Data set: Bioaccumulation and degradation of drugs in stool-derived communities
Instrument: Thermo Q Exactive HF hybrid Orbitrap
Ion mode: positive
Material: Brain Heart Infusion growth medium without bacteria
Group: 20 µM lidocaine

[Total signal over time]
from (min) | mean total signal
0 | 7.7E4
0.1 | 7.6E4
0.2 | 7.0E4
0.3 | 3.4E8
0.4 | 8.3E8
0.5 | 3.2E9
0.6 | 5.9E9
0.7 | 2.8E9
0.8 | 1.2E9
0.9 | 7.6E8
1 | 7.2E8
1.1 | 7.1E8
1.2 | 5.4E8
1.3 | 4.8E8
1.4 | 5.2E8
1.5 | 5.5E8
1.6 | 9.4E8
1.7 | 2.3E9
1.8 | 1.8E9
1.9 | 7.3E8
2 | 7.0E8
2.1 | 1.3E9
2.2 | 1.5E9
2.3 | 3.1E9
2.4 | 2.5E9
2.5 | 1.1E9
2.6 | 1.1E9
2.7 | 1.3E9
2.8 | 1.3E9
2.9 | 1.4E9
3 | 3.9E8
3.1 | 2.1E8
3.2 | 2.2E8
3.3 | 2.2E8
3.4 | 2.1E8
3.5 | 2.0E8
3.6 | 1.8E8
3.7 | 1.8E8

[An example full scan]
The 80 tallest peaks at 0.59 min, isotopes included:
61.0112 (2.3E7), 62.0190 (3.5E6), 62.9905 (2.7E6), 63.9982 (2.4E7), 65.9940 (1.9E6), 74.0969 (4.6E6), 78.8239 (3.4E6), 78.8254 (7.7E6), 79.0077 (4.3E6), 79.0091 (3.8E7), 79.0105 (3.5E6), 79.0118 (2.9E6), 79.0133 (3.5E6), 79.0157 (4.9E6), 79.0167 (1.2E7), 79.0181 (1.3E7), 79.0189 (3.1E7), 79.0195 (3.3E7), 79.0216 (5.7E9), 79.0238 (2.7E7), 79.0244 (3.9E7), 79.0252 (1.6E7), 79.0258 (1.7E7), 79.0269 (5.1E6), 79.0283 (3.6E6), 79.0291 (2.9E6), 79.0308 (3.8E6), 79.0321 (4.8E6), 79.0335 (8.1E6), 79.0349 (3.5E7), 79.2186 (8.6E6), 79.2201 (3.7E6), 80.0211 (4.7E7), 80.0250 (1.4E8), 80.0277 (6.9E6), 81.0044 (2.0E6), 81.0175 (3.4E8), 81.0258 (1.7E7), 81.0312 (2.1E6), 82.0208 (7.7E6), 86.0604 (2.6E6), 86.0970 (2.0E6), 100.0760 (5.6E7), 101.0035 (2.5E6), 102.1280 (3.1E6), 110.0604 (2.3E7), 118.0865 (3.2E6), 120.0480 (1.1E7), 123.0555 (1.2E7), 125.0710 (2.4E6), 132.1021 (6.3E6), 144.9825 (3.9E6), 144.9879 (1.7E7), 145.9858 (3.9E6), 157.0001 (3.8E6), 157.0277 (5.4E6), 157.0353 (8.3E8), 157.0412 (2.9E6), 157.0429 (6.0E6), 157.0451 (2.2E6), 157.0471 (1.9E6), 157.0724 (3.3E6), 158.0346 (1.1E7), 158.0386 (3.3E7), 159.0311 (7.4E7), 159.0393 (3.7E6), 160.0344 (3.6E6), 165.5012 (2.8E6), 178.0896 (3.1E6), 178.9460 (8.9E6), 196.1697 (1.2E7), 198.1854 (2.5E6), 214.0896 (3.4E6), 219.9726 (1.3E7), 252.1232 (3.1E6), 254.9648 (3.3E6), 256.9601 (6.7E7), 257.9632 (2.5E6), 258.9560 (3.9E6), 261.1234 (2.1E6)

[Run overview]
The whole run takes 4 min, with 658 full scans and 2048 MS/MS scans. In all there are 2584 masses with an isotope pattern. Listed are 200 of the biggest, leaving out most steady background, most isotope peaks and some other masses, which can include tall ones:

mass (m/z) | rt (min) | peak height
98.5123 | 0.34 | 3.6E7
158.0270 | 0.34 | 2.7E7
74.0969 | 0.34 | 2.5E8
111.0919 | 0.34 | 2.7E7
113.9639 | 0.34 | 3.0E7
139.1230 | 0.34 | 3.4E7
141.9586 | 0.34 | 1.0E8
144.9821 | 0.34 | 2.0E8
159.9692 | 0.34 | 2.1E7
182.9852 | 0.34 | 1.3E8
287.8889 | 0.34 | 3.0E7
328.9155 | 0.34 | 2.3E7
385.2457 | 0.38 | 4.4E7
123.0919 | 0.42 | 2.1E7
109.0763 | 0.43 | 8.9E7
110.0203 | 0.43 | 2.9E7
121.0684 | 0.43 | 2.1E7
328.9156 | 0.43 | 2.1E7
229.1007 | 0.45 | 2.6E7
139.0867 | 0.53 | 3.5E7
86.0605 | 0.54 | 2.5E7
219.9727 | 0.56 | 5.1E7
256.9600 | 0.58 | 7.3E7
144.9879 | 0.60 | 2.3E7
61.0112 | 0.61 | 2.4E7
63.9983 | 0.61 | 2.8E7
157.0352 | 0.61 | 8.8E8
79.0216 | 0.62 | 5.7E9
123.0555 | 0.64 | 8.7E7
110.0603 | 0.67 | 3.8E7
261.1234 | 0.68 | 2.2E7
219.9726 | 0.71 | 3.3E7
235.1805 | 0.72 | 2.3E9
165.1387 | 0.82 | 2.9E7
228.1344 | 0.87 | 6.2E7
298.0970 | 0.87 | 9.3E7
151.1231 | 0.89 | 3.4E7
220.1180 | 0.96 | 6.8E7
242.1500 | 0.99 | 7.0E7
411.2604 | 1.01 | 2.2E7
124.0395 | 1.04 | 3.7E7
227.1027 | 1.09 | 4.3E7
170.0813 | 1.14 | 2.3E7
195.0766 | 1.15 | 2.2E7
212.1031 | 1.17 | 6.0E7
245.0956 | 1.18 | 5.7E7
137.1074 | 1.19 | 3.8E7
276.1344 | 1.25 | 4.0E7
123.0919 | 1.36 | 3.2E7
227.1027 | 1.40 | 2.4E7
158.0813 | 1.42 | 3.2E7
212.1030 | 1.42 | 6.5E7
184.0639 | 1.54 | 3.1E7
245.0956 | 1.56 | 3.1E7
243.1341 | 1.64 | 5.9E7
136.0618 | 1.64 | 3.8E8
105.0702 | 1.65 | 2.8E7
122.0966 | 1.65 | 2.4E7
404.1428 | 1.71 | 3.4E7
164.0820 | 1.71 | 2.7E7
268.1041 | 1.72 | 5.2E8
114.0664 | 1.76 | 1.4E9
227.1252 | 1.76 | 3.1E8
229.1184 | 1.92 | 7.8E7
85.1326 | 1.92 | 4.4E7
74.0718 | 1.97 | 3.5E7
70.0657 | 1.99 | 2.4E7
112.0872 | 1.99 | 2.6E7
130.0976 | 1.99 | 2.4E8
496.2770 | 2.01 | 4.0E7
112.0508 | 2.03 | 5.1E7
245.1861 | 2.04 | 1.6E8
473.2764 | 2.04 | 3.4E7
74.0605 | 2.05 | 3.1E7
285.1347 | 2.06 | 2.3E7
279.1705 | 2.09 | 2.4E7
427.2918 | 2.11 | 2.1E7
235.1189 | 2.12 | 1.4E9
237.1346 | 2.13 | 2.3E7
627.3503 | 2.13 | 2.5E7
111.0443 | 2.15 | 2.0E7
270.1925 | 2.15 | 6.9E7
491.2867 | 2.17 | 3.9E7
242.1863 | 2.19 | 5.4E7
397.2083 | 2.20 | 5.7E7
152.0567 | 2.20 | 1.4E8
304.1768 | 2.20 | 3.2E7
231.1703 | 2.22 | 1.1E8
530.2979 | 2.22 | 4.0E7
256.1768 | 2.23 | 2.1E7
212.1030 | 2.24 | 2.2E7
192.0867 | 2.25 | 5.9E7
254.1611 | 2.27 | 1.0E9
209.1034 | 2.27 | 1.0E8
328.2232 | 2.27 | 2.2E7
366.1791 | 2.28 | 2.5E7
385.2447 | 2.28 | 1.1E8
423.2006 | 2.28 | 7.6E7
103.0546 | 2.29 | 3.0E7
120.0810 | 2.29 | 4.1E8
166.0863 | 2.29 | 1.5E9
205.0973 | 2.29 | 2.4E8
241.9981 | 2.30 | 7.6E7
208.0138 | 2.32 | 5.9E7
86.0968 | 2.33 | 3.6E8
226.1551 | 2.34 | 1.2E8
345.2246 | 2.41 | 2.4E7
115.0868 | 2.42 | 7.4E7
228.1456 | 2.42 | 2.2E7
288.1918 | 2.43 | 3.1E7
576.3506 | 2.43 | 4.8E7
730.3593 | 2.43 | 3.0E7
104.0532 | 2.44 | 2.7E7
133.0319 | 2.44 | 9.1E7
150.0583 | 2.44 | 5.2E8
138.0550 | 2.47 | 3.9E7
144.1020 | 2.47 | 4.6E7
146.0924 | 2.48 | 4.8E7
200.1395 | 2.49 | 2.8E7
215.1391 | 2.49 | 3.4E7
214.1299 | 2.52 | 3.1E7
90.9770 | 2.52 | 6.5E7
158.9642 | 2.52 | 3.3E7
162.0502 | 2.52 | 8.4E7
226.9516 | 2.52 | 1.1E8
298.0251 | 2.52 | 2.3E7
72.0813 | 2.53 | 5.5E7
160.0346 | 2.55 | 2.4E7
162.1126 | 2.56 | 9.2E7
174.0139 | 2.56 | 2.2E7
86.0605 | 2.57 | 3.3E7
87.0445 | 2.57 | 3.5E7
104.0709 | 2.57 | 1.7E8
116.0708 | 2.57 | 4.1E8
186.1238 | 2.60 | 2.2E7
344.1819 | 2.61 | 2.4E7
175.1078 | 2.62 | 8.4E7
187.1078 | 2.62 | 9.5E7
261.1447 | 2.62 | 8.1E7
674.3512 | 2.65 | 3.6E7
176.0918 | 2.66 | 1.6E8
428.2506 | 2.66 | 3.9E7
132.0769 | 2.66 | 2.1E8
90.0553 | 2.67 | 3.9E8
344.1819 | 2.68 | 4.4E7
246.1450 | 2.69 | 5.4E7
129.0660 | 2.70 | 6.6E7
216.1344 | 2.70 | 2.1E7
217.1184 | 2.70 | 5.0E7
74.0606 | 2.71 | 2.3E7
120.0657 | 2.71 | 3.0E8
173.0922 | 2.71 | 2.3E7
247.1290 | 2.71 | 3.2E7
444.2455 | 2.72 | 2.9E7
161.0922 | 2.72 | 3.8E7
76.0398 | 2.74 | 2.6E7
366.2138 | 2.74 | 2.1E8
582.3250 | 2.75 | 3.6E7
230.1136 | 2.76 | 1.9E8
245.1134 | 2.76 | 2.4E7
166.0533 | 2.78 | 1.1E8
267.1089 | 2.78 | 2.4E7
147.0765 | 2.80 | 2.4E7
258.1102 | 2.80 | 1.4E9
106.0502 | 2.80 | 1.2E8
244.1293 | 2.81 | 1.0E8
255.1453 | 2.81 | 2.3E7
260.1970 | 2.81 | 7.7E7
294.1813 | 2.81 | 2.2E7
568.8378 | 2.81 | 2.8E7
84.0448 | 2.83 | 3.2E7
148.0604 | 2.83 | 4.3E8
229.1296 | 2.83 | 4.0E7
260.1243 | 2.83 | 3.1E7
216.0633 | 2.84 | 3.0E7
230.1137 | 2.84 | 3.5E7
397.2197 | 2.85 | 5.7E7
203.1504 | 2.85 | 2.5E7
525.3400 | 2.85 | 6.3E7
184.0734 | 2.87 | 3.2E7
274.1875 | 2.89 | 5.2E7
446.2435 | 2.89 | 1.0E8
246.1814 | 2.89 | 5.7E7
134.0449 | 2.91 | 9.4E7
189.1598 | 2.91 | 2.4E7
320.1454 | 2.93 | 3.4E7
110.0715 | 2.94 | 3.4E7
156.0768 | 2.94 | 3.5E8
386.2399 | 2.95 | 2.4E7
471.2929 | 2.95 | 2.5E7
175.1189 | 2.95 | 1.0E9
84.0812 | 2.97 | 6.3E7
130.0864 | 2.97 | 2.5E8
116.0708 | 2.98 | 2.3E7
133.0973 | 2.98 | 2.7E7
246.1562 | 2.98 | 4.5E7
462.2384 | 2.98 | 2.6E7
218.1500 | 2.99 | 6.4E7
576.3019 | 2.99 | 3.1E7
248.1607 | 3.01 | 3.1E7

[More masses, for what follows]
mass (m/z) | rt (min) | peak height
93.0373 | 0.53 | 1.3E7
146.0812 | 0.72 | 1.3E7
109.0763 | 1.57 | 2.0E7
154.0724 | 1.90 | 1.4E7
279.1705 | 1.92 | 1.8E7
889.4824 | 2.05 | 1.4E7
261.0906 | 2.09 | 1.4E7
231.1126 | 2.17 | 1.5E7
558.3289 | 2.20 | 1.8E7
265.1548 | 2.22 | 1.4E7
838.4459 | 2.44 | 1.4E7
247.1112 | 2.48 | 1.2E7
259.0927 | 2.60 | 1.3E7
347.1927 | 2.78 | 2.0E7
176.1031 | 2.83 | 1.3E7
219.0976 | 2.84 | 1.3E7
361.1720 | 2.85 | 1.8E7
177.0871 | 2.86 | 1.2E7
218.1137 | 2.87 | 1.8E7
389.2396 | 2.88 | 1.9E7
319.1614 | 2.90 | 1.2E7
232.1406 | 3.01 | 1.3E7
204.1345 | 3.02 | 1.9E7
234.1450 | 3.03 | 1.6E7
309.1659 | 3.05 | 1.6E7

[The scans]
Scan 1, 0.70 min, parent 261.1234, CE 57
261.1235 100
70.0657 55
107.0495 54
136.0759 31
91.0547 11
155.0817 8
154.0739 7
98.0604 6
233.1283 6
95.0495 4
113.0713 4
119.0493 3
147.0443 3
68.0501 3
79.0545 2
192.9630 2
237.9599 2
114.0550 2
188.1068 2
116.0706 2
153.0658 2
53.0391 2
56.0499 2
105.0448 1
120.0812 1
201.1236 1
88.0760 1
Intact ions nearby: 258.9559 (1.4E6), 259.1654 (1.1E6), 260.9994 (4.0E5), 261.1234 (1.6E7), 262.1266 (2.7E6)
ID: [M+H]+ of cyclo(tyrosyl-prolyl) (C14H16N2O3); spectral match. O=C1C(Cc2ccc(O)cc2)N=C(O)C2CCCN12. Belongs to Organic acids and derivatives / Carboxylic acids and derivatives.
Fragment ions: 261.1235 precursor | 233.1283 C13H17N2O2+ loss of CO | 188.1068 C12H14NO+ loss of C2H3NO2 | 155.0817 C7H11N2O2+ (*C1N=C(O)C2CCCN2C1=O) | 154.0739 C7H10N2O2+• | 153.0658 C7H9N2O2+ (*C1N=C(O)C2CCCN2C1=O) | 147.0443 C9H7O2+ | 136.0759 C8H10NO+ tyrosine immonium | 119.0493 C8H7O+ | 114.0550 C5H8NO2+ | 113.0713 C5H9N2O+ | 107.0495 C7H7O+ hydroxybenzyl | 105.0448 C6H5N2+ | 98.0604 C5H8NO+ | 95.0495 C6H7O+ (*c1ccc(O)cc1) | 91.0547 C7H7+ benzyl/tropylium | 79.0545 C6H7+ | 70.0657 C4H8N+ pyrrolinium (proline/pyrrolidine immonium)

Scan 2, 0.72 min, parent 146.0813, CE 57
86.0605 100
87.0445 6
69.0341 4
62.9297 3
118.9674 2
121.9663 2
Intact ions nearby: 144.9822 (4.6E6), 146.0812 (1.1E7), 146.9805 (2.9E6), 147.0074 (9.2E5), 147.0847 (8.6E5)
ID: Likely 4-acetamidobutanoate, CC(=O)NCCCC(=O)O (C6H11NO3, [M+H]+). Estimated probability 0.76.
Ranked candidates for C6H11NO3 [M+H]+: 4-acetamidobutanoate, CC(=O)NCCCC(=O)O 76% | none of these 24%
Fragment ions: 87.0445 C4H7O2+ (*CCCC(=O)O) | 86.0605 C4H8NO+ (*CCNC(C)=O) | 69.0341 C4H5O+ loss of C2H7NO2

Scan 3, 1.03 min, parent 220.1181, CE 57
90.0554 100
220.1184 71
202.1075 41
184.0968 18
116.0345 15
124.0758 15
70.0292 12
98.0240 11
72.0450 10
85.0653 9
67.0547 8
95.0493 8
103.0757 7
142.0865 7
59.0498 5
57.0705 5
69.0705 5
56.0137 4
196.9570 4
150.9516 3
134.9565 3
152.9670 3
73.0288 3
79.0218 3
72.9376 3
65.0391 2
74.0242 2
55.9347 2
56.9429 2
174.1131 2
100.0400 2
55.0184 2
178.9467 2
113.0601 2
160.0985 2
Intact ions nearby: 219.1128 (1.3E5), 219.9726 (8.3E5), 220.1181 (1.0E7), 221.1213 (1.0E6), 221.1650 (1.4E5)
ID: pantothenic acid, C9H17NO5, [M+H]+, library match (level 2). SMILES CC(C)(CO)C(O)C(=O)NCCC(=O)O. Belongs to Organic oxygen compounds / Organooxygen compounds.
Fragment ions: 220.1184 precursor | 202.1075 C9H16NO4+ loss of H2O | 184.0968 C9H14NO3+ loss of 2 H2O | 174.1131 C8H16NO3+ loss of CH2O2 | 142.0865 C7H12NO2+ loss of C2H6O3 | 124.0758 C7H10NO+ | 116.0345 C4H6NO3+ (*C(=O)NCCC(=O)O) | 113.0601 C6H9O2+ | 103.0757 C5H11O2+ (*C(O)C(C)(C)CO) | 100.0400 C4H6NO2+ | 98.0240 C4H4NO2+ | 95.0493 C6H7O+ | 90.0554 C3H8NO2+ | 85.0653 C5H9O+ | 74.0242 C2H4NO2+ | 73.0288 C3H5O2+ | 72.0450 C3H6NO+ | 70.0292 C3H4NO+ | 69.0705 C5H9+ | 67.0547 C5H7+ | 59.0498 C3H7O+ | 57.0705 C4H9+ | 55.0184 C3H3O+

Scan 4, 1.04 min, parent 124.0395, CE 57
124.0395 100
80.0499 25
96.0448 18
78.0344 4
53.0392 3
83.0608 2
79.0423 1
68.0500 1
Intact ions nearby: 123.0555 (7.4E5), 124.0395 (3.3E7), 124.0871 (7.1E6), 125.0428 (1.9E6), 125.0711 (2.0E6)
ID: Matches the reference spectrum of nicotinic acid. Formula C6H5NO2, ion [M+H]+, structure O=C(O)c1cccnc1. Alternative with the same formula: Isonicotinic acid (O=C(O)c1ccncc1). Compound class: Pyridines and derivatives.
Fragment ions: 124.0395 precursor | 96.0448 C5H6NO+ loss of CO | 80.0499 C5H6N+ loss of CO2 | 78.0344 C5H4N+ loss of CH2O2 | 68.0500 C4H6N+ loss of C2O2 | 53.0392 C4H5+ loss of C2HNO2

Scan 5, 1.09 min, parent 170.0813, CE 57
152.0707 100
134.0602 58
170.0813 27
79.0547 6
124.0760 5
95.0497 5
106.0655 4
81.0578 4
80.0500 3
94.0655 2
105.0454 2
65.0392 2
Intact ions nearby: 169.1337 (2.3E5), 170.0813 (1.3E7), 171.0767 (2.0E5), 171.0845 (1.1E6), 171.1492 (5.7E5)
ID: Level 2: pyridoxine | C8H11NO3 | [M+H]+ | Cc1ncc(CO)c(CO)c1O. Class: Pyridines and derivatives.
Fragment ions: 170.0813 precursor | 152.0707 C8H10NO2+ loss of H2O | 134.0602 C8H8NO+ loss of 2 H2O | 124.0760 C7H10NO+ loss of CH2O2 | 106.0655 C7H8N+ loss of CH2O2 + H2O | 95.0497 C6H7O+ loss of C2H5NO2 | 94.0655 C6H8N+ loss of C2H4O3 | 80.0500 C5H6N+ loss of C3H6O3 | 79.0547 C6H7+ loss of C2H5NO3

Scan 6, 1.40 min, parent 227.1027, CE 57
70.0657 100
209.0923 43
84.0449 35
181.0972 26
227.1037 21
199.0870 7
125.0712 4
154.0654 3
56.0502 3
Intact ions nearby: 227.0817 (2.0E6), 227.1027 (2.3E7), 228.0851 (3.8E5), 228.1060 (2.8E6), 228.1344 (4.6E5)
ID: Tentatively Cyclo(Pro-Glu), O=C(O)CCC1NC(=O)C2CCCN2C1=O or a related isomer (C10H14N2O4, [M+H]+). Estimated probability 0.59. Class: Carboxylic acids and derivatives.
Fragment ions: 227.1037 precursor | 209.0923 C10H13N2O3+ loss of H2O | 181.0972 C9H13N2O2+ loss of CH2O2 | 125.0712 C6H9N2O+ | 84.0449 C4H6NO+ | 70.0657 C4H8N+

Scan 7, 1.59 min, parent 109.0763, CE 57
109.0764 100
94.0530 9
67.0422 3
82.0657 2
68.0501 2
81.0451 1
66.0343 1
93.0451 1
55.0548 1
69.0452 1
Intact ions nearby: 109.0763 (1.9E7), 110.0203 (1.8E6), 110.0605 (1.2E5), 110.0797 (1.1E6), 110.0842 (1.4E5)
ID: Level 2: 2-Ethylpyrazine | C6H8N2 | [M+H]+ | c1nccnc1CC. Compound class: Diazines.
Fragment ions: 109.0764 precursor | 94.0530 C5H6N2+• | 93.0451 C5H5N2+ loss of CH4 | 82.0657 C5H8N+ loss of HCN | 81.0451 C4H5N2+ loss of C2H4 | 68.0501 C4H6N+ loss of C2H3N

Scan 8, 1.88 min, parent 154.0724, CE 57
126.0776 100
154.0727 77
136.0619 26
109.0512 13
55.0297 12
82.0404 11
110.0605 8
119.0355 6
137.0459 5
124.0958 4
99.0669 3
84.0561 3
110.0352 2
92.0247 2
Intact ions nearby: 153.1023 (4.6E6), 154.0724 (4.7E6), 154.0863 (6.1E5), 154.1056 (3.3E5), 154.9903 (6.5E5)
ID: C5H7N5O, [M+H]+, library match (level 2). SMILES Nc1ncnc(N)c1NC=O. Compound class: Organoheterocyclic compounds > Diazines.
Fragment ions: 154.0727 precursor | 137.0459 C5H5N4O+ loss of NH3 | 136.0619 C5H6N5+ loss of H2O | 119.0355 C5H3N4+ loss of H2O + NH3 | 110.0352 C4H4N3O+ loss of CH4N2 | 109.0512 C4H5N4+ loss of CH3NO | 92.0247 C4H2N3+ loss of CH6N2O | 84.0561 C3H6N3+ loss of C2H2N2O | 82.0404 C3H4N3+ loss of C2H4N2O | 55.0297 C2H3N2+ loss of C3H5N3O

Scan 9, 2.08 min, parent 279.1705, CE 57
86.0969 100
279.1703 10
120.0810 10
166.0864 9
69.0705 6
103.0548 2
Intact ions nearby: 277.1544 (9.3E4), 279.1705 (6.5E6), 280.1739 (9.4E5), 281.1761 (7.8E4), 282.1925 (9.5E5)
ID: Tentatively H-Leu-Phe-OH, CC(C)CC(N)C(=O)NC(Cc1ccccc1)C(=O)O or a related isomer (C15H22N2O3, [M+H]+). Estimated probability 0.52. Class: Carboxylic acids and derivatives.
Fragment ions: 279.1703 precursor | 166.0864 C9H12NO2+ | 120.0810 C8H10N+ | 86.0969 C5H12N+ | 69.0705 C5H9+

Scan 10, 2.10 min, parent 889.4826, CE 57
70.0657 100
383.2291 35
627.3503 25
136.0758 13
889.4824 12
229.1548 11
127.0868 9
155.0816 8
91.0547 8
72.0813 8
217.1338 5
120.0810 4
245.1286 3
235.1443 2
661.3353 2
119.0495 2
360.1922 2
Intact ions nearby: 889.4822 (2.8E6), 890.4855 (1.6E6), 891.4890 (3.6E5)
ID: Tentatively CCC(C)C(NC(=O)C1CCCN1C(=O)CNC(=O)C1CCCN1C(=O)C(Cc1ccccc1)NC(=O)C1CCCN1C(=O)C(Cc1ccc(O)cc1)NC(=O)C(N)C(C)C)C(=O)O or a related isomer (C46H64N8O10, [M+H]+). Estimated probability 0.52. Class: Carboxylic acids and derivatives.
Ranked candidates for C46H64N8O10 [M+H]+: CCC(C)C(NC(=O)C1CCCN1C(=O)CNC(=O)C1CCCN1C(=O)C(Cc1ccccc1)NC(=O)C1CCCN1C(=O)C(Cc1ccc(O)cc1)NC(=O)C(N)C(C)C)C(=O)O 23% | CCC(C)C(NC(=O)C1CCCN1C(=O)CNC(=O)C1CCCN1C(=O)C(Cc1ccccc1)NC(=O)C1CCCN1C(=O)C(NC(=O)C(N)Cc1ccc(O)cc1)C(C)C)C(=O)O (in silico) 3% | none of these 74%
Fragment ions: 889.4824 precursor | 229.1548 C11H21N2O3+ | 217.1338 C13H17N2O+ | 155.0816 C7H11N2O2+ | 136.0758 C8H10NO+ | 127.0868 C6H11N2O+ | 120.0810 C8H10N+ | 91.0547 C7H7+ | 72.0813 C4H10N+ | 70.0657 C4H8N+

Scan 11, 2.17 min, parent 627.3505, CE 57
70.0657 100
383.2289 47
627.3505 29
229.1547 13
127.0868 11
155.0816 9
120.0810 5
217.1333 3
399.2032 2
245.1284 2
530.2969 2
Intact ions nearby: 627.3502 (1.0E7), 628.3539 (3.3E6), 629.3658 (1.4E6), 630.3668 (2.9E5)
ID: [M+H]+ of C32H46N6O7; probably Isoleucine, L-prolyl-phenylalanyl-prolylglycyl-prolyl-, CCC(C)C(NC(=O)C1CCCN1C(=O)CNC(=O)C1CCCN1C(=O)C(Cc1ccccc1)NC(=O)C1CCCN1)C(=O)O or a near isomer. Estimated probability 0.73. Class: Polypeptides.
Fragment ions: 627.3505 precursor | 383.2289 C18H31N4O5+ | 229.1547 C11H21N2O3+ | 155.0816 C7H11N2O2+ | 127.0868 C6H11N2O+ | 120.0810 C8H10N+ | 70.0657 C4H8N+

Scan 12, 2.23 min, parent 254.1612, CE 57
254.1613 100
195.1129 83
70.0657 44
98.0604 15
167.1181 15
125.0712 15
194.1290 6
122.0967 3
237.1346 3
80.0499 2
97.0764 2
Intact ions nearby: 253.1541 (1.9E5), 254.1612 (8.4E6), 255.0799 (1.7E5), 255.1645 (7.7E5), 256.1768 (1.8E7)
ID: Tentatively Verpacamide A, NC(N)=NCCCC1NC(=O)C2CCCN2C1=O or a related isomer (C11H19N5O2, [M+H]+). Estimated probability 0.68. Class: Carboxylic acids and derivatives.
Fragment ions: 254.1613 precursor | 195.1129 C10H15N2O2+ loss of CH5N3 | 194.1290 C10H16N3O+ loss of CH4N2O | 167.1181 C9H15N2O+ loss of C2H5N3O | 125.0712 C6H9N2O+ | 98.0604 C5H8NO+ | 70.0657 C4H8N+

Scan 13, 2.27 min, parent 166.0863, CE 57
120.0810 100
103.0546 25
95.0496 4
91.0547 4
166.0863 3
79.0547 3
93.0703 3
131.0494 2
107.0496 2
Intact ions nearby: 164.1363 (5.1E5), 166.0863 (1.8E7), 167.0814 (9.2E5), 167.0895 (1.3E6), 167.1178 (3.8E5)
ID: Neutral formula C9H11NO2 ([M+H]+); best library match Phenylalanine, SMILES NC(Cc1ccccc1)C(=O)O. (Carboxylic acids and derivatives).
Fragment ions: 166.0863 precursor | 120.0810 C8H10N+ loss of CH2O2 | 107.0496 C7H7O+ loss of C2H5NO | 103.0546 C8H7+ loss of CH5NO2 | 95.0496 C6H7O+ loss of C3H5NO | 93.0703 C7H9+ loss of C2H3NO2 | 91.0547 C7H7+ loss of C2H5NO2 | 79.0547 C6H7+ loss of C3H5NO2

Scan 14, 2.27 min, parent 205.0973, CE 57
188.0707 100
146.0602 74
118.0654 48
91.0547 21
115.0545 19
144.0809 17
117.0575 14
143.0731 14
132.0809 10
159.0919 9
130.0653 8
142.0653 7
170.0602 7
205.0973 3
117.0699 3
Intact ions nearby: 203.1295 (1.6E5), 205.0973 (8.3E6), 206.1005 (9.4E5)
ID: Tryptophan, C11H12N2O2, [M+H]+, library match (level 2). SMILES NC(Cc1c[nH]c2ccccc12)C(=O)O. Belongs to Organoheterocyclic compounds > Indoles and derivatives.
Fragment ions: 205.0973 precursor | 188.0707 C11H10NO2+ loss of NH3 | 170.0602 C11H8NO+ loss of H2O + NH3 | 159.0919 C10H11N2+ tryptophan immonium | 146.0602 C9H8NO+ loss of C2H5NO | 144.0809 C10H10N+ loss of CH3NO2 | 143.0731 C10H9N+• | 142.0653 C10H8N+ loss of CH5NO2 | 132.0809 C9H10N+ (*Cc1c[nH]c2ccccc12) | 130.0653 C9H8N+ indolylmethyl (quinolinium) | 118.0654 C8H8N+ (*c1c[nH]c2ccccc12) | 117.0699 C9H9+ loss of C2H4N2O2 | 117.0575 C8H7N+• | 115.0545 C9H7+ loss of C2H6N2O2 | 91.0547 C7H7+

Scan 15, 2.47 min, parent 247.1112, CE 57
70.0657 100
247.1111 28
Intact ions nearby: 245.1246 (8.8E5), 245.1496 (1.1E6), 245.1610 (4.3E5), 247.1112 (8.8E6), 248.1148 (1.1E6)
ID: [M+H]+ of C10H18N2O3S; probably Methionylproline, CSCCC(N)C(=O)N1CCCC1C(=O)O or a near isomer. Estimated probability 0.73. Class: Carboxylic acids and derivatives.
Fragment ions: 247.1111 precursor | 70.0657 C4H8N+

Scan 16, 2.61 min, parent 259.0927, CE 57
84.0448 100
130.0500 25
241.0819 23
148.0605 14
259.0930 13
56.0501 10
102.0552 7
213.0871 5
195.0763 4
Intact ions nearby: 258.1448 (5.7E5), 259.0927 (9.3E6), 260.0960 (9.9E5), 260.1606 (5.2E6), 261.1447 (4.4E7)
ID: Tentatively Glu-glu, NC(CCC(=O)O)C(=O)NC(CCC(=O)O)C(=O)O or a related isomer (C10H16N2O7, [M+H-H2O]+). Estimated probability 0.54. Class: Carboxylic acids and derivatives.
Fragment ions: 259.0930 precursor | 241.0819 C10H13N2O5+ loss of H2O | 213.0871 C9H13N2O4+ loss of CH2O2 | 195.0763 C9H11N2O3+ loss of CH2O2 + H2O | 148.0605 C5H10NO4+ | 130.0500 C5H8NO3+ | 102.0552 C4H8NO2+ | 84.0448 C4H6NO+ | 56.0501 C3H6N+

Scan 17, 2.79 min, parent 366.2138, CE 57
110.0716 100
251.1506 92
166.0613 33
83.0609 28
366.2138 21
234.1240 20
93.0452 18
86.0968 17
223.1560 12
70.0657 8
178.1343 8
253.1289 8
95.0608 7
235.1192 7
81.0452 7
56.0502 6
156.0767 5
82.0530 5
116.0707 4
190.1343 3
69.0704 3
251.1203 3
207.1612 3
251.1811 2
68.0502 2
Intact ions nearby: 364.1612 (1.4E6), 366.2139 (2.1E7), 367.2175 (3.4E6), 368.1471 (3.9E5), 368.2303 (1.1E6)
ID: Tentatively CC(C)CC(N)C(=O)NC(Cc1cnc[nH]1)C(=O)N1CCCC1C(=O)O or a related isomer (C17H27N5O4, [M+H]+). Estimated probability 0.52.
Ranked candidates for C17H27N5O4 [M+H]+: CC(C)CC(N)C(=O)NC(Cc1cnc[nH]1)C(=O)N1CCCC1C(=O)O 39% | CCC(C)C(N)C(=O)NC(Cc1cnc[nH]1)C(=O)N1CCCC1C(=O)O 17% | none of these 44%
Fragment ions: 366.2138 precursor | 251.1506 C12H19N4O2+ | 235.1192 C11H15N4O2+ | 234.1240 C12H16N3O2+ | 223.1560 C11H19N4O+ | 178.1343 C10H16N3+ | 166.0613 C7H8N3O2+ | 156.0767 C6H10N3O2+ | 116.0707 C5H10NO2+ | 110.0716 C5H8N3+ | 95.0608 C5H7N2+ | 93.0452 C5H5N2+ | 86.0968 C5H12N+ | 83.0609 C4H7N2+ | 81.0452 C4H5N2+ | 70.0657 C4H8N+ | 56.0502 C3H6N+

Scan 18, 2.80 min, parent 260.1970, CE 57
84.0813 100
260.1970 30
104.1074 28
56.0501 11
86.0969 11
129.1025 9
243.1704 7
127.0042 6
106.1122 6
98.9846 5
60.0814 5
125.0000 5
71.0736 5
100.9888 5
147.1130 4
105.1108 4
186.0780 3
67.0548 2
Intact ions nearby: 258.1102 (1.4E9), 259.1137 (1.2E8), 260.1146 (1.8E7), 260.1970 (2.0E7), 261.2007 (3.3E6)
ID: C12H25N3O3, [M+H]+: H-Lys-Leu-OH or an isomer (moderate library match). CC(C)CC(NC(=O)C(N)CCCCN)C(=O)O The isomer Lysyl-Isoleucine (CCC(C)C(NC(=O)C(N)CCCCN)C(=O)O) fits about as well. Belongs to Carboxylic acids and derivatives.
Fragment ions: 260.1970 precursor | 243.1704 C12H23N2O3+ loss of NH3 | 147.1130 C6H15N2O2+ | 129.1025 C6H13N2O+ | 86.0969 C5H12N+ | 84.0813 C5H10N+ | 67.0548 C5H7+ | 56.0501 C3H6N+

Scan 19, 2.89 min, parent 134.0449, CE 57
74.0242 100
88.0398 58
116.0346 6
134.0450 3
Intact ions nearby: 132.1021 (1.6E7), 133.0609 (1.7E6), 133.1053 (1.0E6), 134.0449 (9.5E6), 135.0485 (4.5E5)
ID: [M+H]+ of C4H7NO4; probably Aspartic acid, NC(CC(=O)O)C(=O)O or a near isomer. Estimated probability 0.85. Class: Carboxylic acids and derivatives.
Ranked candidates for C4H7NO4 [M+H]+: Aspartic acid, NC(CC(=O)O)C(=O)O 48% | none of these 52%
Fragment ions: 134.0450 precursor | 116.0346 C4H6NO3+ loss of H2O | 88.0398 C3H6NO2+ loss of CH2O2 | 74.0242 C2H4NO2+ loss of C2H4O2

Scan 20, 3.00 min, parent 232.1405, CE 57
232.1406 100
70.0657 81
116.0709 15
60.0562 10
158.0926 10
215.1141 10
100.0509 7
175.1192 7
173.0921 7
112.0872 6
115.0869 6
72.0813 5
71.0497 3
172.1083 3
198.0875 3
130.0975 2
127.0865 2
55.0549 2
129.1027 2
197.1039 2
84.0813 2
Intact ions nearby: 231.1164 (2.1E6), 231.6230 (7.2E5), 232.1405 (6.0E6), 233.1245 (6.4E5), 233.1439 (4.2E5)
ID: Tentatively Gly-Arg, N=C(N)NCCCC(NC(=O)CN)C(=O)O or a related isomer (C8H17N5O3, [M+H]+). Estimated probability 0.66. Class: Carboxylic acids and derivatives.
Fragment ions: 232.1406 precursor | 215.1141 C8H15N4O3+ loss of NH3 | 175.1192 C6H15N4O2+ loss of C2H3NO | 173.0921 C7H13N2O3+ loss of CH5N3 | 172.1083 C7H14N3O2+ loss of CH4N2O | 158.0926 C6H12N3O2+ loss of C2H6N2O | 116.0709 C5H10NO2+ | 115.0869 C5H11N2O+ | 112.0872 C5H10N3+ | 100.0509 C3H6N3O+ | 72.0813 C4H10N+ | 71.0497 C4H7O+ | 70.0657 C4H8N+

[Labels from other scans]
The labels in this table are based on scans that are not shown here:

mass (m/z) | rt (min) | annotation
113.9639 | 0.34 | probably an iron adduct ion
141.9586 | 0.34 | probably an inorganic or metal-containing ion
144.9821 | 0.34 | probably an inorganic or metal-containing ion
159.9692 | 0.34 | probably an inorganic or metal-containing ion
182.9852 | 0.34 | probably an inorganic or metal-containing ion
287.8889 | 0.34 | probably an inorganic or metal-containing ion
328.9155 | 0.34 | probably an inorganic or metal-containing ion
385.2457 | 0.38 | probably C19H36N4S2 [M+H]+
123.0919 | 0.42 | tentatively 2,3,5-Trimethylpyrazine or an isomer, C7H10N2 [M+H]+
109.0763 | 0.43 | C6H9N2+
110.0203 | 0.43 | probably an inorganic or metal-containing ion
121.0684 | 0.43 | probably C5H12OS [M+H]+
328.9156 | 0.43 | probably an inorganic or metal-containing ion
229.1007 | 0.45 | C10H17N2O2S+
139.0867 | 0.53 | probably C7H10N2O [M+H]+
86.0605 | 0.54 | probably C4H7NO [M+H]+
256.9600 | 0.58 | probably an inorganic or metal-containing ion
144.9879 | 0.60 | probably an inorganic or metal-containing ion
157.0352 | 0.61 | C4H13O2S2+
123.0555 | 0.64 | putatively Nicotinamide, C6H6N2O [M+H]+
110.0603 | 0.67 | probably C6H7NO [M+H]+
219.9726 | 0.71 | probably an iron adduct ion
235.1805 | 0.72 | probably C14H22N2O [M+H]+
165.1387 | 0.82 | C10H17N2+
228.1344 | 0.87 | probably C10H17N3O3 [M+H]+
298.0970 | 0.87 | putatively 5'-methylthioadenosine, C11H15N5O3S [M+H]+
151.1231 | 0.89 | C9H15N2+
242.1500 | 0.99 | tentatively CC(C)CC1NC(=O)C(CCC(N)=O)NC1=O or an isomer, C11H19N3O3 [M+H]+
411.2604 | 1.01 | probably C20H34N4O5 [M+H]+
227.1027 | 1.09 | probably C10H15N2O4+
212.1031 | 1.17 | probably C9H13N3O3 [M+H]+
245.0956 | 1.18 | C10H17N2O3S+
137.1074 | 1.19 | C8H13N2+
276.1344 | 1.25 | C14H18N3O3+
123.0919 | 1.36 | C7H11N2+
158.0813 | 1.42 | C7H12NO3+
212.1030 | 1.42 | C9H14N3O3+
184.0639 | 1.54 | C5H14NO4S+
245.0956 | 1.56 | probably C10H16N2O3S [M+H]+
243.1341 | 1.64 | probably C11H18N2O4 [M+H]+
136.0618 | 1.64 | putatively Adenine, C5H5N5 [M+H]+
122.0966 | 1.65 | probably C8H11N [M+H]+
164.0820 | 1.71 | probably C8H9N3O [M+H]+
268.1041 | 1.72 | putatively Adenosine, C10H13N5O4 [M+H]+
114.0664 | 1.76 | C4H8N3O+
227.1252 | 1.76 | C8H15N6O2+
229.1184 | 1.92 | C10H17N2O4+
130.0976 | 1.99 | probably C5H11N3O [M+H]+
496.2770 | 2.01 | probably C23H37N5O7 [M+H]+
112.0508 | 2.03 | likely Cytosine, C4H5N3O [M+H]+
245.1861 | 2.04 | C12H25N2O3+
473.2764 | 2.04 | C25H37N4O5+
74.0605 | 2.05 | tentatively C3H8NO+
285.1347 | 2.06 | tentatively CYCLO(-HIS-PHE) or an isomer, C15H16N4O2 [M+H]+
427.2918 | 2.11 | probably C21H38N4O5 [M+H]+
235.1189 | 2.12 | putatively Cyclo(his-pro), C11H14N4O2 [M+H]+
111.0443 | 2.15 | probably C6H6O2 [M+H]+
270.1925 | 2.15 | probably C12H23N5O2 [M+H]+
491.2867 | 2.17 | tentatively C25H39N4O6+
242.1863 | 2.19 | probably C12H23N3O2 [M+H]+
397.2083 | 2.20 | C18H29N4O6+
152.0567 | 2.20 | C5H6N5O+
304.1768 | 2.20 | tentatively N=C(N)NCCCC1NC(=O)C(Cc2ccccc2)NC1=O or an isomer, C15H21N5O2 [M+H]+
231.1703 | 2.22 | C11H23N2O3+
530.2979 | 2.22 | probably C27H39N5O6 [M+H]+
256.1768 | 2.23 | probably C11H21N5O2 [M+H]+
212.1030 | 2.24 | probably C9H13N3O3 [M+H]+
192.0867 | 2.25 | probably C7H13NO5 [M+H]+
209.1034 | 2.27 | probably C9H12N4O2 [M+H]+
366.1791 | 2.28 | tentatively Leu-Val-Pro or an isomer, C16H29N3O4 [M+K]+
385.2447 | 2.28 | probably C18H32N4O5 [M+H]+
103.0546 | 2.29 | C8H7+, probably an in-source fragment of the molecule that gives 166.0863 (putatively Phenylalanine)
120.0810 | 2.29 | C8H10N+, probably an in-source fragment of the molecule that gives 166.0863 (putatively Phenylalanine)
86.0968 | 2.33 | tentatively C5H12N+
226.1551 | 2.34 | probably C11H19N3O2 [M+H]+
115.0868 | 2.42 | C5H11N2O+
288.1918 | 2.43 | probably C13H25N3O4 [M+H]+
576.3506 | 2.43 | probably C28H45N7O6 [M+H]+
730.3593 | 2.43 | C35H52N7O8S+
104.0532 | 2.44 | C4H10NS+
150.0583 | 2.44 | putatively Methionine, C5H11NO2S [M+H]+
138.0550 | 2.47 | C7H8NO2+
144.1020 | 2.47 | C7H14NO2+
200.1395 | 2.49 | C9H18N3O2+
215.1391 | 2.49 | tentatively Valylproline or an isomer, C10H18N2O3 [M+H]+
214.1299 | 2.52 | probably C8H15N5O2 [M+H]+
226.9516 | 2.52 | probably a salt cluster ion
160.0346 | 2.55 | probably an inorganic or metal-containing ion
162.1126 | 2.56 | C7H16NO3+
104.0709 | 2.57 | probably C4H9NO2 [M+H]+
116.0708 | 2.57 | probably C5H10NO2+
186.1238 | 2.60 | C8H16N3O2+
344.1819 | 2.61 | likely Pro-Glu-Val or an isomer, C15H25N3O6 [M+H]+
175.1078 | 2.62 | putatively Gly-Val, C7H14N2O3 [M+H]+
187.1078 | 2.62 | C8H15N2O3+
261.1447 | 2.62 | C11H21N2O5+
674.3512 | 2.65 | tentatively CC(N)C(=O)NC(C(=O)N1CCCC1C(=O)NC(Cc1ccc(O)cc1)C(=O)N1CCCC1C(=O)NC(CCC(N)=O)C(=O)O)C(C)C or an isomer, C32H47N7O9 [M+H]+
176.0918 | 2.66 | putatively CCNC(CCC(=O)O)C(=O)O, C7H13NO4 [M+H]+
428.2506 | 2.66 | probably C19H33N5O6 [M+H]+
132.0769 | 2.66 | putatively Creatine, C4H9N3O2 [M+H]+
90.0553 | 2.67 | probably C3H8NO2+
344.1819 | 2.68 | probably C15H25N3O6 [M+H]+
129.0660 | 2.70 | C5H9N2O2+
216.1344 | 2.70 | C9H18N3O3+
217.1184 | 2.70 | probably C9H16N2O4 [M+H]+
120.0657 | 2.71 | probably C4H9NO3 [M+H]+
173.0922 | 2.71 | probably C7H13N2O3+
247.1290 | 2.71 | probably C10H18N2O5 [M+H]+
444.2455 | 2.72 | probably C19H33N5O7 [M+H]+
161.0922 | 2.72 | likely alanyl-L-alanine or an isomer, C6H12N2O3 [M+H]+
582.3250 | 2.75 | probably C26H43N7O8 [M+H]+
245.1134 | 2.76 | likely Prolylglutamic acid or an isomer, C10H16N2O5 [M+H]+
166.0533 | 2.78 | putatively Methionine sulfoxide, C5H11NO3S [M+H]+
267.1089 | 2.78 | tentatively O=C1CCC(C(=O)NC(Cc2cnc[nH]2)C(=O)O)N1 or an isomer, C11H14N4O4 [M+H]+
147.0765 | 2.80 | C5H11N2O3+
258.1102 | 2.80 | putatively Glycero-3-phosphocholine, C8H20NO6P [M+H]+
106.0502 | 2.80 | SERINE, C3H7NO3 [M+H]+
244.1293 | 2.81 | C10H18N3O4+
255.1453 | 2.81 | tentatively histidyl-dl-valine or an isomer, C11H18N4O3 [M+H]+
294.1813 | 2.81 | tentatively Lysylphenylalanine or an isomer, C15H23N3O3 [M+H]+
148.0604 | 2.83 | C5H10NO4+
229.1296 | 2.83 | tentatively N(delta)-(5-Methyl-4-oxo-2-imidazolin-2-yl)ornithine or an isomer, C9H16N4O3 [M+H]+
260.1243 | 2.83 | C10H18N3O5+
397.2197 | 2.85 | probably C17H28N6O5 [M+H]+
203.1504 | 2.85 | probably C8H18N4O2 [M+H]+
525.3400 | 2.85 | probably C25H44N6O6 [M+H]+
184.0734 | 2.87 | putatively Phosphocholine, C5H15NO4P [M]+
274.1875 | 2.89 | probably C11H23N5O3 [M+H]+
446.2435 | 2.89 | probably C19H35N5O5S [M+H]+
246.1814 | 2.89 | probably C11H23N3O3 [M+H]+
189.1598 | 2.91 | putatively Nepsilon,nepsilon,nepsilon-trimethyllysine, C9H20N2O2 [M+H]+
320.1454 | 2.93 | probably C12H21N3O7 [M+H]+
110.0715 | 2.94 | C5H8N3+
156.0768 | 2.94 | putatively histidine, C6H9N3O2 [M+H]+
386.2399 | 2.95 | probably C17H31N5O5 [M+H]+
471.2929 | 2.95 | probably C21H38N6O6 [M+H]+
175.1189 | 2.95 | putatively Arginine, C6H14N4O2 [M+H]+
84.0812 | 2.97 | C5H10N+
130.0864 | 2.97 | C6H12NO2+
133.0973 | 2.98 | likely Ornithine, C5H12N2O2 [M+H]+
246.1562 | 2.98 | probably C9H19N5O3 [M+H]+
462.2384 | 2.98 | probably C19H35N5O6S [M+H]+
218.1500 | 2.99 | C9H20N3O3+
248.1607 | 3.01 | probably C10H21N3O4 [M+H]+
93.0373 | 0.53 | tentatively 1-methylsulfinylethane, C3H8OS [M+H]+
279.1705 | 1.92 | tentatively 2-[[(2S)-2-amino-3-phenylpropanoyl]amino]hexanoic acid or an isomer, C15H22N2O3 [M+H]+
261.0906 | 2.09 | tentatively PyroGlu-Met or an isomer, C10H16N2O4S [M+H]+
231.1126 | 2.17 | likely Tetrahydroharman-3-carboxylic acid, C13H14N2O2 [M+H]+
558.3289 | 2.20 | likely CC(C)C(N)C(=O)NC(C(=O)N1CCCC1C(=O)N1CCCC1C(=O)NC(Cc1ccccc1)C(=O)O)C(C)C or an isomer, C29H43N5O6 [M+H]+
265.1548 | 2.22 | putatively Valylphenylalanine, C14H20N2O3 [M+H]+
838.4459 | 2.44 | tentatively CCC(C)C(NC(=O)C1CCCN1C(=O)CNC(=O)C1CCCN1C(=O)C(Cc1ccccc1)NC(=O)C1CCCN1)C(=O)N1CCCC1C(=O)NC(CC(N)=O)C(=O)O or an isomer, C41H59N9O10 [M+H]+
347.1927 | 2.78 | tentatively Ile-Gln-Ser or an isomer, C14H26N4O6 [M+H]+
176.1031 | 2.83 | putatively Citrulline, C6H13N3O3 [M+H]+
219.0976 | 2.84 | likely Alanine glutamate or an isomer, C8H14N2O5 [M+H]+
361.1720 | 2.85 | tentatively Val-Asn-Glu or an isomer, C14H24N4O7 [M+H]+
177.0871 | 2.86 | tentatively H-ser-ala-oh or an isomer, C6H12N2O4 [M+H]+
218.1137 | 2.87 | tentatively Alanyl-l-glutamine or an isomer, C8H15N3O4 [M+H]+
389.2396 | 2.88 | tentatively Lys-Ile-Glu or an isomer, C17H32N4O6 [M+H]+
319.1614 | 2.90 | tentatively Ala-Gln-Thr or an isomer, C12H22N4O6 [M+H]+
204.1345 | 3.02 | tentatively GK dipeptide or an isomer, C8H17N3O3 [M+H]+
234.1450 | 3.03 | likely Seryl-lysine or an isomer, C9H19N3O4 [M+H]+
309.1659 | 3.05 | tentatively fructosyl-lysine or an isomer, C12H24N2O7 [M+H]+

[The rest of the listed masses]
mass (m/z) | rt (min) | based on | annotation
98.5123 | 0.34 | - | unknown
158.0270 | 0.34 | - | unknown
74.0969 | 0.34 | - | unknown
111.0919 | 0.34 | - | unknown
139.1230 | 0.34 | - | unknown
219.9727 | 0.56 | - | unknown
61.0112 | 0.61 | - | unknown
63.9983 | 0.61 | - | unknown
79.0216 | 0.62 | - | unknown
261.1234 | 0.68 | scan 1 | putatively cyclo(tyrosyl-prolyl), C14H16N2O3 [M+H]+
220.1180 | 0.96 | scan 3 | putatively pantothenic acid, C9H17NO5 [M+H]+
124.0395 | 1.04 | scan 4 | putatively nicotinic acid or an isomer, C6H5NO2 [M+H]+
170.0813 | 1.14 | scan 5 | putatively pyridoxine, C8H11NO3 [M+H]+
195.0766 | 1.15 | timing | probably [M+H-NH3]+ of the molecule that gives 212.1031 (C9H13N3O3)
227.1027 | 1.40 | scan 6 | tentatively Cyclo(Pro-Glu) or an isomer, C10H14N2O4 [M+H]+
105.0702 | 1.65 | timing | probably [M+H-NH3]+ of the molecule that gives 122.0966 (C8H11N)
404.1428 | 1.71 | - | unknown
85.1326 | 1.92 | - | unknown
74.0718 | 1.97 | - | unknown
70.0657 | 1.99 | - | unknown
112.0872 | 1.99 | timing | probably [M+H-H2O]+ of the molecule that gives 130.0976 (C5H11N3O)
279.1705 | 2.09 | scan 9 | tentatively H-Leu-Phe-OH or an isomer, C15H22N2O3 [M+H]+
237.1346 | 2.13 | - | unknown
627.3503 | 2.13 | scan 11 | likely Isoleucine, L-prolyl-phenylalanyl-prolylglycyl-prolyl- or an isomer, C32H46N6O7 [M+H]+
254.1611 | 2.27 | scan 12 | tentatively Verpacamide A or an isomer, C11H19N5O2 [M+H]+
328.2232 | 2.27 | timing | probably [M+H]+ of the molecule that gives 366.1791 (tentatively Leu-Val-Pro or an isomer)
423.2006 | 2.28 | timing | probably [M+K]+ of the molecule that gives 385.2447 (C18H32N4O5)
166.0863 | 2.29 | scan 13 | putatively Phenylalanine, C9H11NO2 [M+H]+
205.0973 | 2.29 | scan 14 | putatively Tryptophan, C11H12N2O2 [M+H]+
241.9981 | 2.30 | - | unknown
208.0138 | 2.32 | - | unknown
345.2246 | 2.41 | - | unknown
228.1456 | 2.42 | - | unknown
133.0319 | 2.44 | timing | probably [M+H-NH3]+ of the molecule that gives 150.0583 (putatively Methionine)
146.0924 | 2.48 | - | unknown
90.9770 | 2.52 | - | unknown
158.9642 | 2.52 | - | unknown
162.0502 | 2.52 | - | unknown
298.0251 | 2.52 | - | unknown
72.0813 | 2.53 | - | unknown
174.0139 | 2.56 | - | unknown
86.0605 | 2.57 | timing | probably [M+H-H2O]+ of the molecule that gives 104.0709 (C4H9NO2)
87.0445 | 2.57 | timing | probably [M+H-NH3]+ of the molecule that gives 104.0709 (C4H9NO2)
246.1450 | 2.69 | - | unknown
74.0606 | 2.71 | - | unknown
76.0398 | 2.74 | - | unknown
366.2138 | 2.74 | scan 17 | tentatively CC(C)CC(N)C(=O)NC(Cc1cnc[nH]1)C(=O)N1CCCC1C(=O)O or an isomer, C17H27N5O4 [M+H]+
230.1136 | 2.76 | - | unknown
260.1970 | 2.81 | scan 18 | tentatively H-Lys-Leu-OH or an isomer, C12H25N3O3 [M+H]+
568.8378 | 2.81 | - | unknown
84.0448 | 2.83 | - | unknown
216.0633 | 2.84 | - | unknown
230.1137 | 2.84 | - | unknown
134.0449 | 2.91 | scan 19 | likely Aspartic acid or an isomer, C4H7NO4 [M+H]+
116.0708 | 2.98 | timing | probably [M+H-NH3]+ of the molecule that gives 133.0973 (likely Ornithine)
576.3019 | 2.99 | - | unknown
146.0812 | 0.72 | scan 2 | likely 4-acetamidobutanoate, C6H11NO3 [M+H]+
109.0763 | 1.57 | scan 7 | putatively 2-Ethylpyrazine, C6H8N2 [M+H]+
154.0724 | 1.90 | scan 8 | putatively Nc1ncnc(N)c1NC=O, C5H7N5O [M+H]+
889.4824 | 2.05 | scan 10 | tentatively CCC(C)C(NC(=O)C1CCCN1C(=O)CNC(=O)C1CCCN1C(=O)C(Cc1ccccc1)NC(=O)C1CCCN1C(=O)C(Cc1ccc(O)cc1)NC(=O)C(N)C(C)C)C(=O)O or an isomer, C46H64N8O10 [M+H]+
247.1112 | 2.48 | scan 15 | likely Methionylproline or an isomer, C10H18N2O3S [M+H]+
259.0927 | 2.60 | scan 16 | tentatively Glu-glu or an isomer, C10H16N2O7 [M+H-H2O]+
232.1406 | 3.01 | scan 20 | tentatively Gly-Arg or an isomer, C8H17N5O3 [M+H]+

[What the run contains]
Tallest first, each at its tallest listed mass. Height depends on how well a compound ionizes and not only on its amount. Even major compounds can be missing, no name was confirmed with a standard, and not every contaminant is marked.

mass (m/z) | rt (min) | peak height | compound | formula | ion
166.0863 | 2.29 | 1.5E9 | putatively Phenylalanine | C9H11NO2 | [M+H]+
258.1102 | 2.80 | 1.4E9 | putatively Glycero-3-phosphocholine | C8H20NO6P | [M+H]+
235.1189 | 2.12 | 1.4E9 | putatively Cyclo(his-pro) | C11H14N4O2 | [M+H]+
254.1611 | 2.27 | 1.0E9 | tentatively Verpacamide A or an isomer | C11H19N5O2 | [M+H]+
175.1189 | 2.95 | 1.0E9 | putatively Arginine | C6H14N4O2 | [M+H]+
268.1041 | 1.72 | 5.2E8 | putatively Adenosine | C10H13N5O4 | [M+H]+
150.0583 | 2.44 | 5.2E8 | putatively Methionine | C5H11NO2S | [M+H]+
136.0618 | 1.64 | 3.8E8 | putatively Adenine | C5H5N5 | [M+H]+
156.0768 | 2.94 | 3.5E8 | putatively histidine | C6H9N3O2 | [M+H]+
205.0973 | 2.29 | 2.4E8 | putatively Tryptophan | C11H12N2O2 | [M+H]+
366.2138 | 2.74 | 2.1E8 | tentatively CC(C)CC(N)C(=O)NC(Cc1cnc[nH]1)C(=O)N1CCCC1C(=O)O or an isomer | C17H27N5O4 | [M+H]+
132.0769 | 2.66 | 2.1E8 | putatively Creatine | C4H9N3O2 | [M+H]+
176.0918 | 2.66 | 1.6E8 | putatively CCNC(CCC(=O)O)C(=O)O | C7H13NO4 | [M+H]+
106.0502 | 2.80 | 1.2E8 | SERINE | C3H7NO3 | [M+H]+
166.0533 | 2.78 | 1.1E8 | putatively Methionine sulfoxide | C5H11NO3S | [M+H]+
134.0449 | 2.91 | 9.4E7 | likely Aspartic acid or an isomer | C4H7NO4 | [M+H]+
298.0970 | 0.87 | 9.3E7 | putatively 5'-methylthioadenosine | C11H15N5O3S | [M+H]+
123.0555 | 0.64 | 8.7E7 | putatively Nicotinamide | C6H6N2O | [M+H]+
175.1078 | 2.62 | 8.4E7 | putatively Gly-Val | C7H14N2O3 | [M+H]+
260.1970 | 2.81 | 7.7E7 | tentatively H-Lys-Leu-OH or an isomer | C12H25N3O3 | [M+H]+
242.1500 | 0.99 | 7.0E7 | tentatively CC(C)CC1NC(=O)C(CCC(N)=O)NC1=O or an isomer | C11H19N3O3 | [M+H]+
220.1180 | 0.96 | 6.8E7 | putatively pantothenic acid | C9H17NO5 | [M+H]+
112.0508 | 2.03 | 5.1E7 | likely Cytosine | C4H5N3O | [M+H]+
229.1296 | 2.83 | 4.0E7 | tentatively N(delta)-(5-Methyl-4-oxo-2-imidazolin-2-yl)ornithine or an isomer | C9H16N4O3 | [M+H]+
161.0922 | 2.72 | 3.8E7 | likely alanyl-L-alanine or an isomer | C6H12N2O3 | [M+H]+
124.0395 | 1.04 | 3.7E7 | putatively nicotinic acid or an isomer | C6H5NO2 | [M+H]+
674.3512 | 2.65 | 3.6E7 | tentatively CC(N)C(=O)NC(C(=O)N1CCCC1C(=O)NC(Cc1ccc(O)cc1)C(=O)N1CCCC1C(=O)NC(CCC(N)=O)C(=O)O)C(C)C or an isomer | C32H47N7O9 | [M+H]+
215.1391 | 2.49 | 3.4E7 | tentatively Valylproline or an isomer | C10H18N2O3 | [M+H]+
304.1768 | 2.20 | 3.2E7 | tentatively N=C(N)NCCCC1NC(=O)C(Cc2ccccc2)NC1=O or an isomer | C15H21N5O2 | [M+H]+
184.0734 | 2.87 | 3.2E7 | putatively Phosphocholine | C5H15NO4P | [M]+
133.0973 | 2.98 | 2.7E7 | likely Ornithine | C5H12N2O2 | [M+H]+
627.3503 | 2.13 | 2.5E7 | likely Isoleucine, L-prolyl-phenylalanyl-prolylglycyl-prolyl- or an isomer | C32H46N6O7 | [M+H]+
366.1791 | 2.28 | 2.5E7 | tentatively Leu-Val-Pro or an isomer | C16H29N3O4 | [M+K]+
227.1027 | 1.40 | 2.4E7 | tentatively Cyclo(Pro-Glu) or an isomer | C10H14N2O4 | [M+H]+
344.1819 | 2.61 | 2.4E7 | likely Pro-Glu-Val or an isomer | C15H25N3O6 | [M+H]+
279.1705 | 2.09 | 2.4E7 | tentatively H-Leu-Phe-OH or an isomer | C15H22N2O3 | [M+H]+
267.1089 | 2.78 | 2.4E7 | tentatively O=C1CCC(C(=O)NC(Cc2cnc[nH]2)C(=O)O)N1 or an isomer | C11H14N4O4 | [M+H]+
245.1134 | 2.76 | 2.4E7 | likely Prolylglutamic acid or an isomer | C10H16N2O5 | [M+H]+
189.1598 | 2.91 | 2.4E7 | putatively Nepsilon,nepsilon,nepsilon-trimethyllysine | C9H20N2O2 | [M+H]+
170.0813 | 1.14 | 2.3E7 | putatively pyridoxine | C8H11NO3 | [M+H]+
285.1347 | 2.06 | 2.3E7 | tentatively CYCLO(-HIS-PHE) or an isomer | C15H16N4O2 | [M+H]+
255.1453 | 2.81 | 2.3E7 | tentatively histidyl-dl-valine or an isomer | C11H18N4O3 | [M+H]+
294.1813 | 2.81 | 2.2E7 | tentatively Lysylphenylalanine or an isomer | C15H23N3O3 | [M+H]+
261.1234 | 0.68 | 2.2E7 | putatively cyclo(tyrosyl-prolyl) | C14H16N2O3 | [M+H]+
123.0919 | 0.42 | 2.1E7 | tentatively 2,3,5-Trimethylpyrazine or an isomer | C7H10N2 | [M+H]+
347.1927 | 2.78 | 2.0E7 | tentatively Ile-Gln-Ser or an isomer | C14H26N4O6 | [M+H]+
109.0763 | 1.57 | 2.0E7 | putatively 2-Ethylpyrazine | C6H8N2 | [M+H]+
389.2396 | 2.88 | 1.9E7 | tentatively Lys-Ile-Glu or an isomer | C17H32N4O6 | [M+H]+
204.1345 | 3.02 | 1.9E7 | tentatively GK dipeptide or an isomer | C8H17N3O3 | [M+H]+
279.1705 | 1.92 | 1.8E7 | tentatively 2-[[(2S)-2-amino-3-phenylpropanoyl]amino]hexanoic acid or an isomer | C15H22N2O3 | [M+H]+
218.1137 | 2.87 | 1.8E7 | tentatively Alanyl-l-glutamine or an isomer | C8H15N3O4 | [M+H]+
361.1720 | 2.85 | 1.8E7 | tentatively Val-Asn-Glu or an isomer | C14H24N4O7 | [M+H]+
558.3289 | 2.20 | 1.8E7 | likely CC(C)C(N)C(=O)NC(C(=O)N1CCCC1C(=O)N1CCCC1C(=O)NC(Cc1ccccc1)C(=O)O)C(C)C or an isomer | C29H43N5O6 | [M+H]+
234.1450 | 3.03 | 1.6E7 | likely Seryl-lysine or an isomer | C9H19N3O4 | [M+H]+
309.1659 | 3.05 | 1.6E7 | tentatively fructosyl-lysine or an isomer | C12H24N2O7 | [M+H]+
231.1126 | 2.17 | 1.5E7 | likely Tetrahydroharman-3-carboxylic acid | C13H14N2O2 | [M+H]+
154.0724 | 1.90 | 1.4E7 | putatively Nc1ncnc(N)c1NC=O | C5H7N5O | [M+H]+
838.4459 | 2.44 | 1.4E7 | tentatively CCC(C)C(NC(=O)C1CCCN1C(=O)CNC(=O)C1CCCN1C(=O)C(Cc1ccccc1)NC(=O)C1CCCN1)C(=O)N1CCCC1C(=O)NC(CC(N)=O)C(=O)O or an isomer | C41H59N9O10 | [M+H]+
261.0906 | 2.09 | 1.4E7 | tentatively PyroGlu-Met or an isomer | C10H16N2O4S | [M+H]+
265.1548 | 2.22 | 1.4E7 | putatively Valylphenylalanine | C14H20N2O3 | [M+H]+
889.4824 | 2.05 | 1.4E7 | tentatively CCC(C)C(NC(=O)C1CCCN1C(=O)CNC(=O)C1CCCN1C(=O)C(Cc1ccccc1)NC(=O)C1CCCN1C(=O)C(Cc1ccc(O)cc1)NC(=O)C(N)C(C)C)C(=O)O or an isomer | C46H64N8O10 | [M+H]+
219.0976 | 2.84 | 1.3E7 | likely Alanine glutamate or an isomer | C8H14N2O5 | [M+H]+
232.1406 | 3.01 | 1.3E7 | tentatively Gly-Arg or an isomer | C8H17N5O3 | [M+H]+
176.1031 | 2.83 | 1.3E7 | putatively Citrulline | C6H13N3O3 | [M+H]+
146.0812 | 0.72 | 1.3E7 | likely 4-acetamidobutanoate | C6H11NO3 | [M+H]+
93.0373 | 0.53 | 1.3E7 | tentatively 1-methylsulfinylethane | C3H8OS | [M+H]+
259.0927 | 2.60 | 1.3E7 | tentatively Glu-glu or an isomer | C10H16N2O7 | [M+H-H2O]+
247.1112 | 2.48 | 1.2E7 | likely Methionylproline or an isomer | C10H18N2O3S | [M+H]+
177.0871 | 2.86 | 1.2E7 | tentatively H-ser-ala-oh or an isomer | C6H12N2O4 | [M+H]+
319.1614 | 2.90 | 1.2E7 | tentatively Ala-Gln-Thr or an isomer | C12H22N4O6 | [M+H]+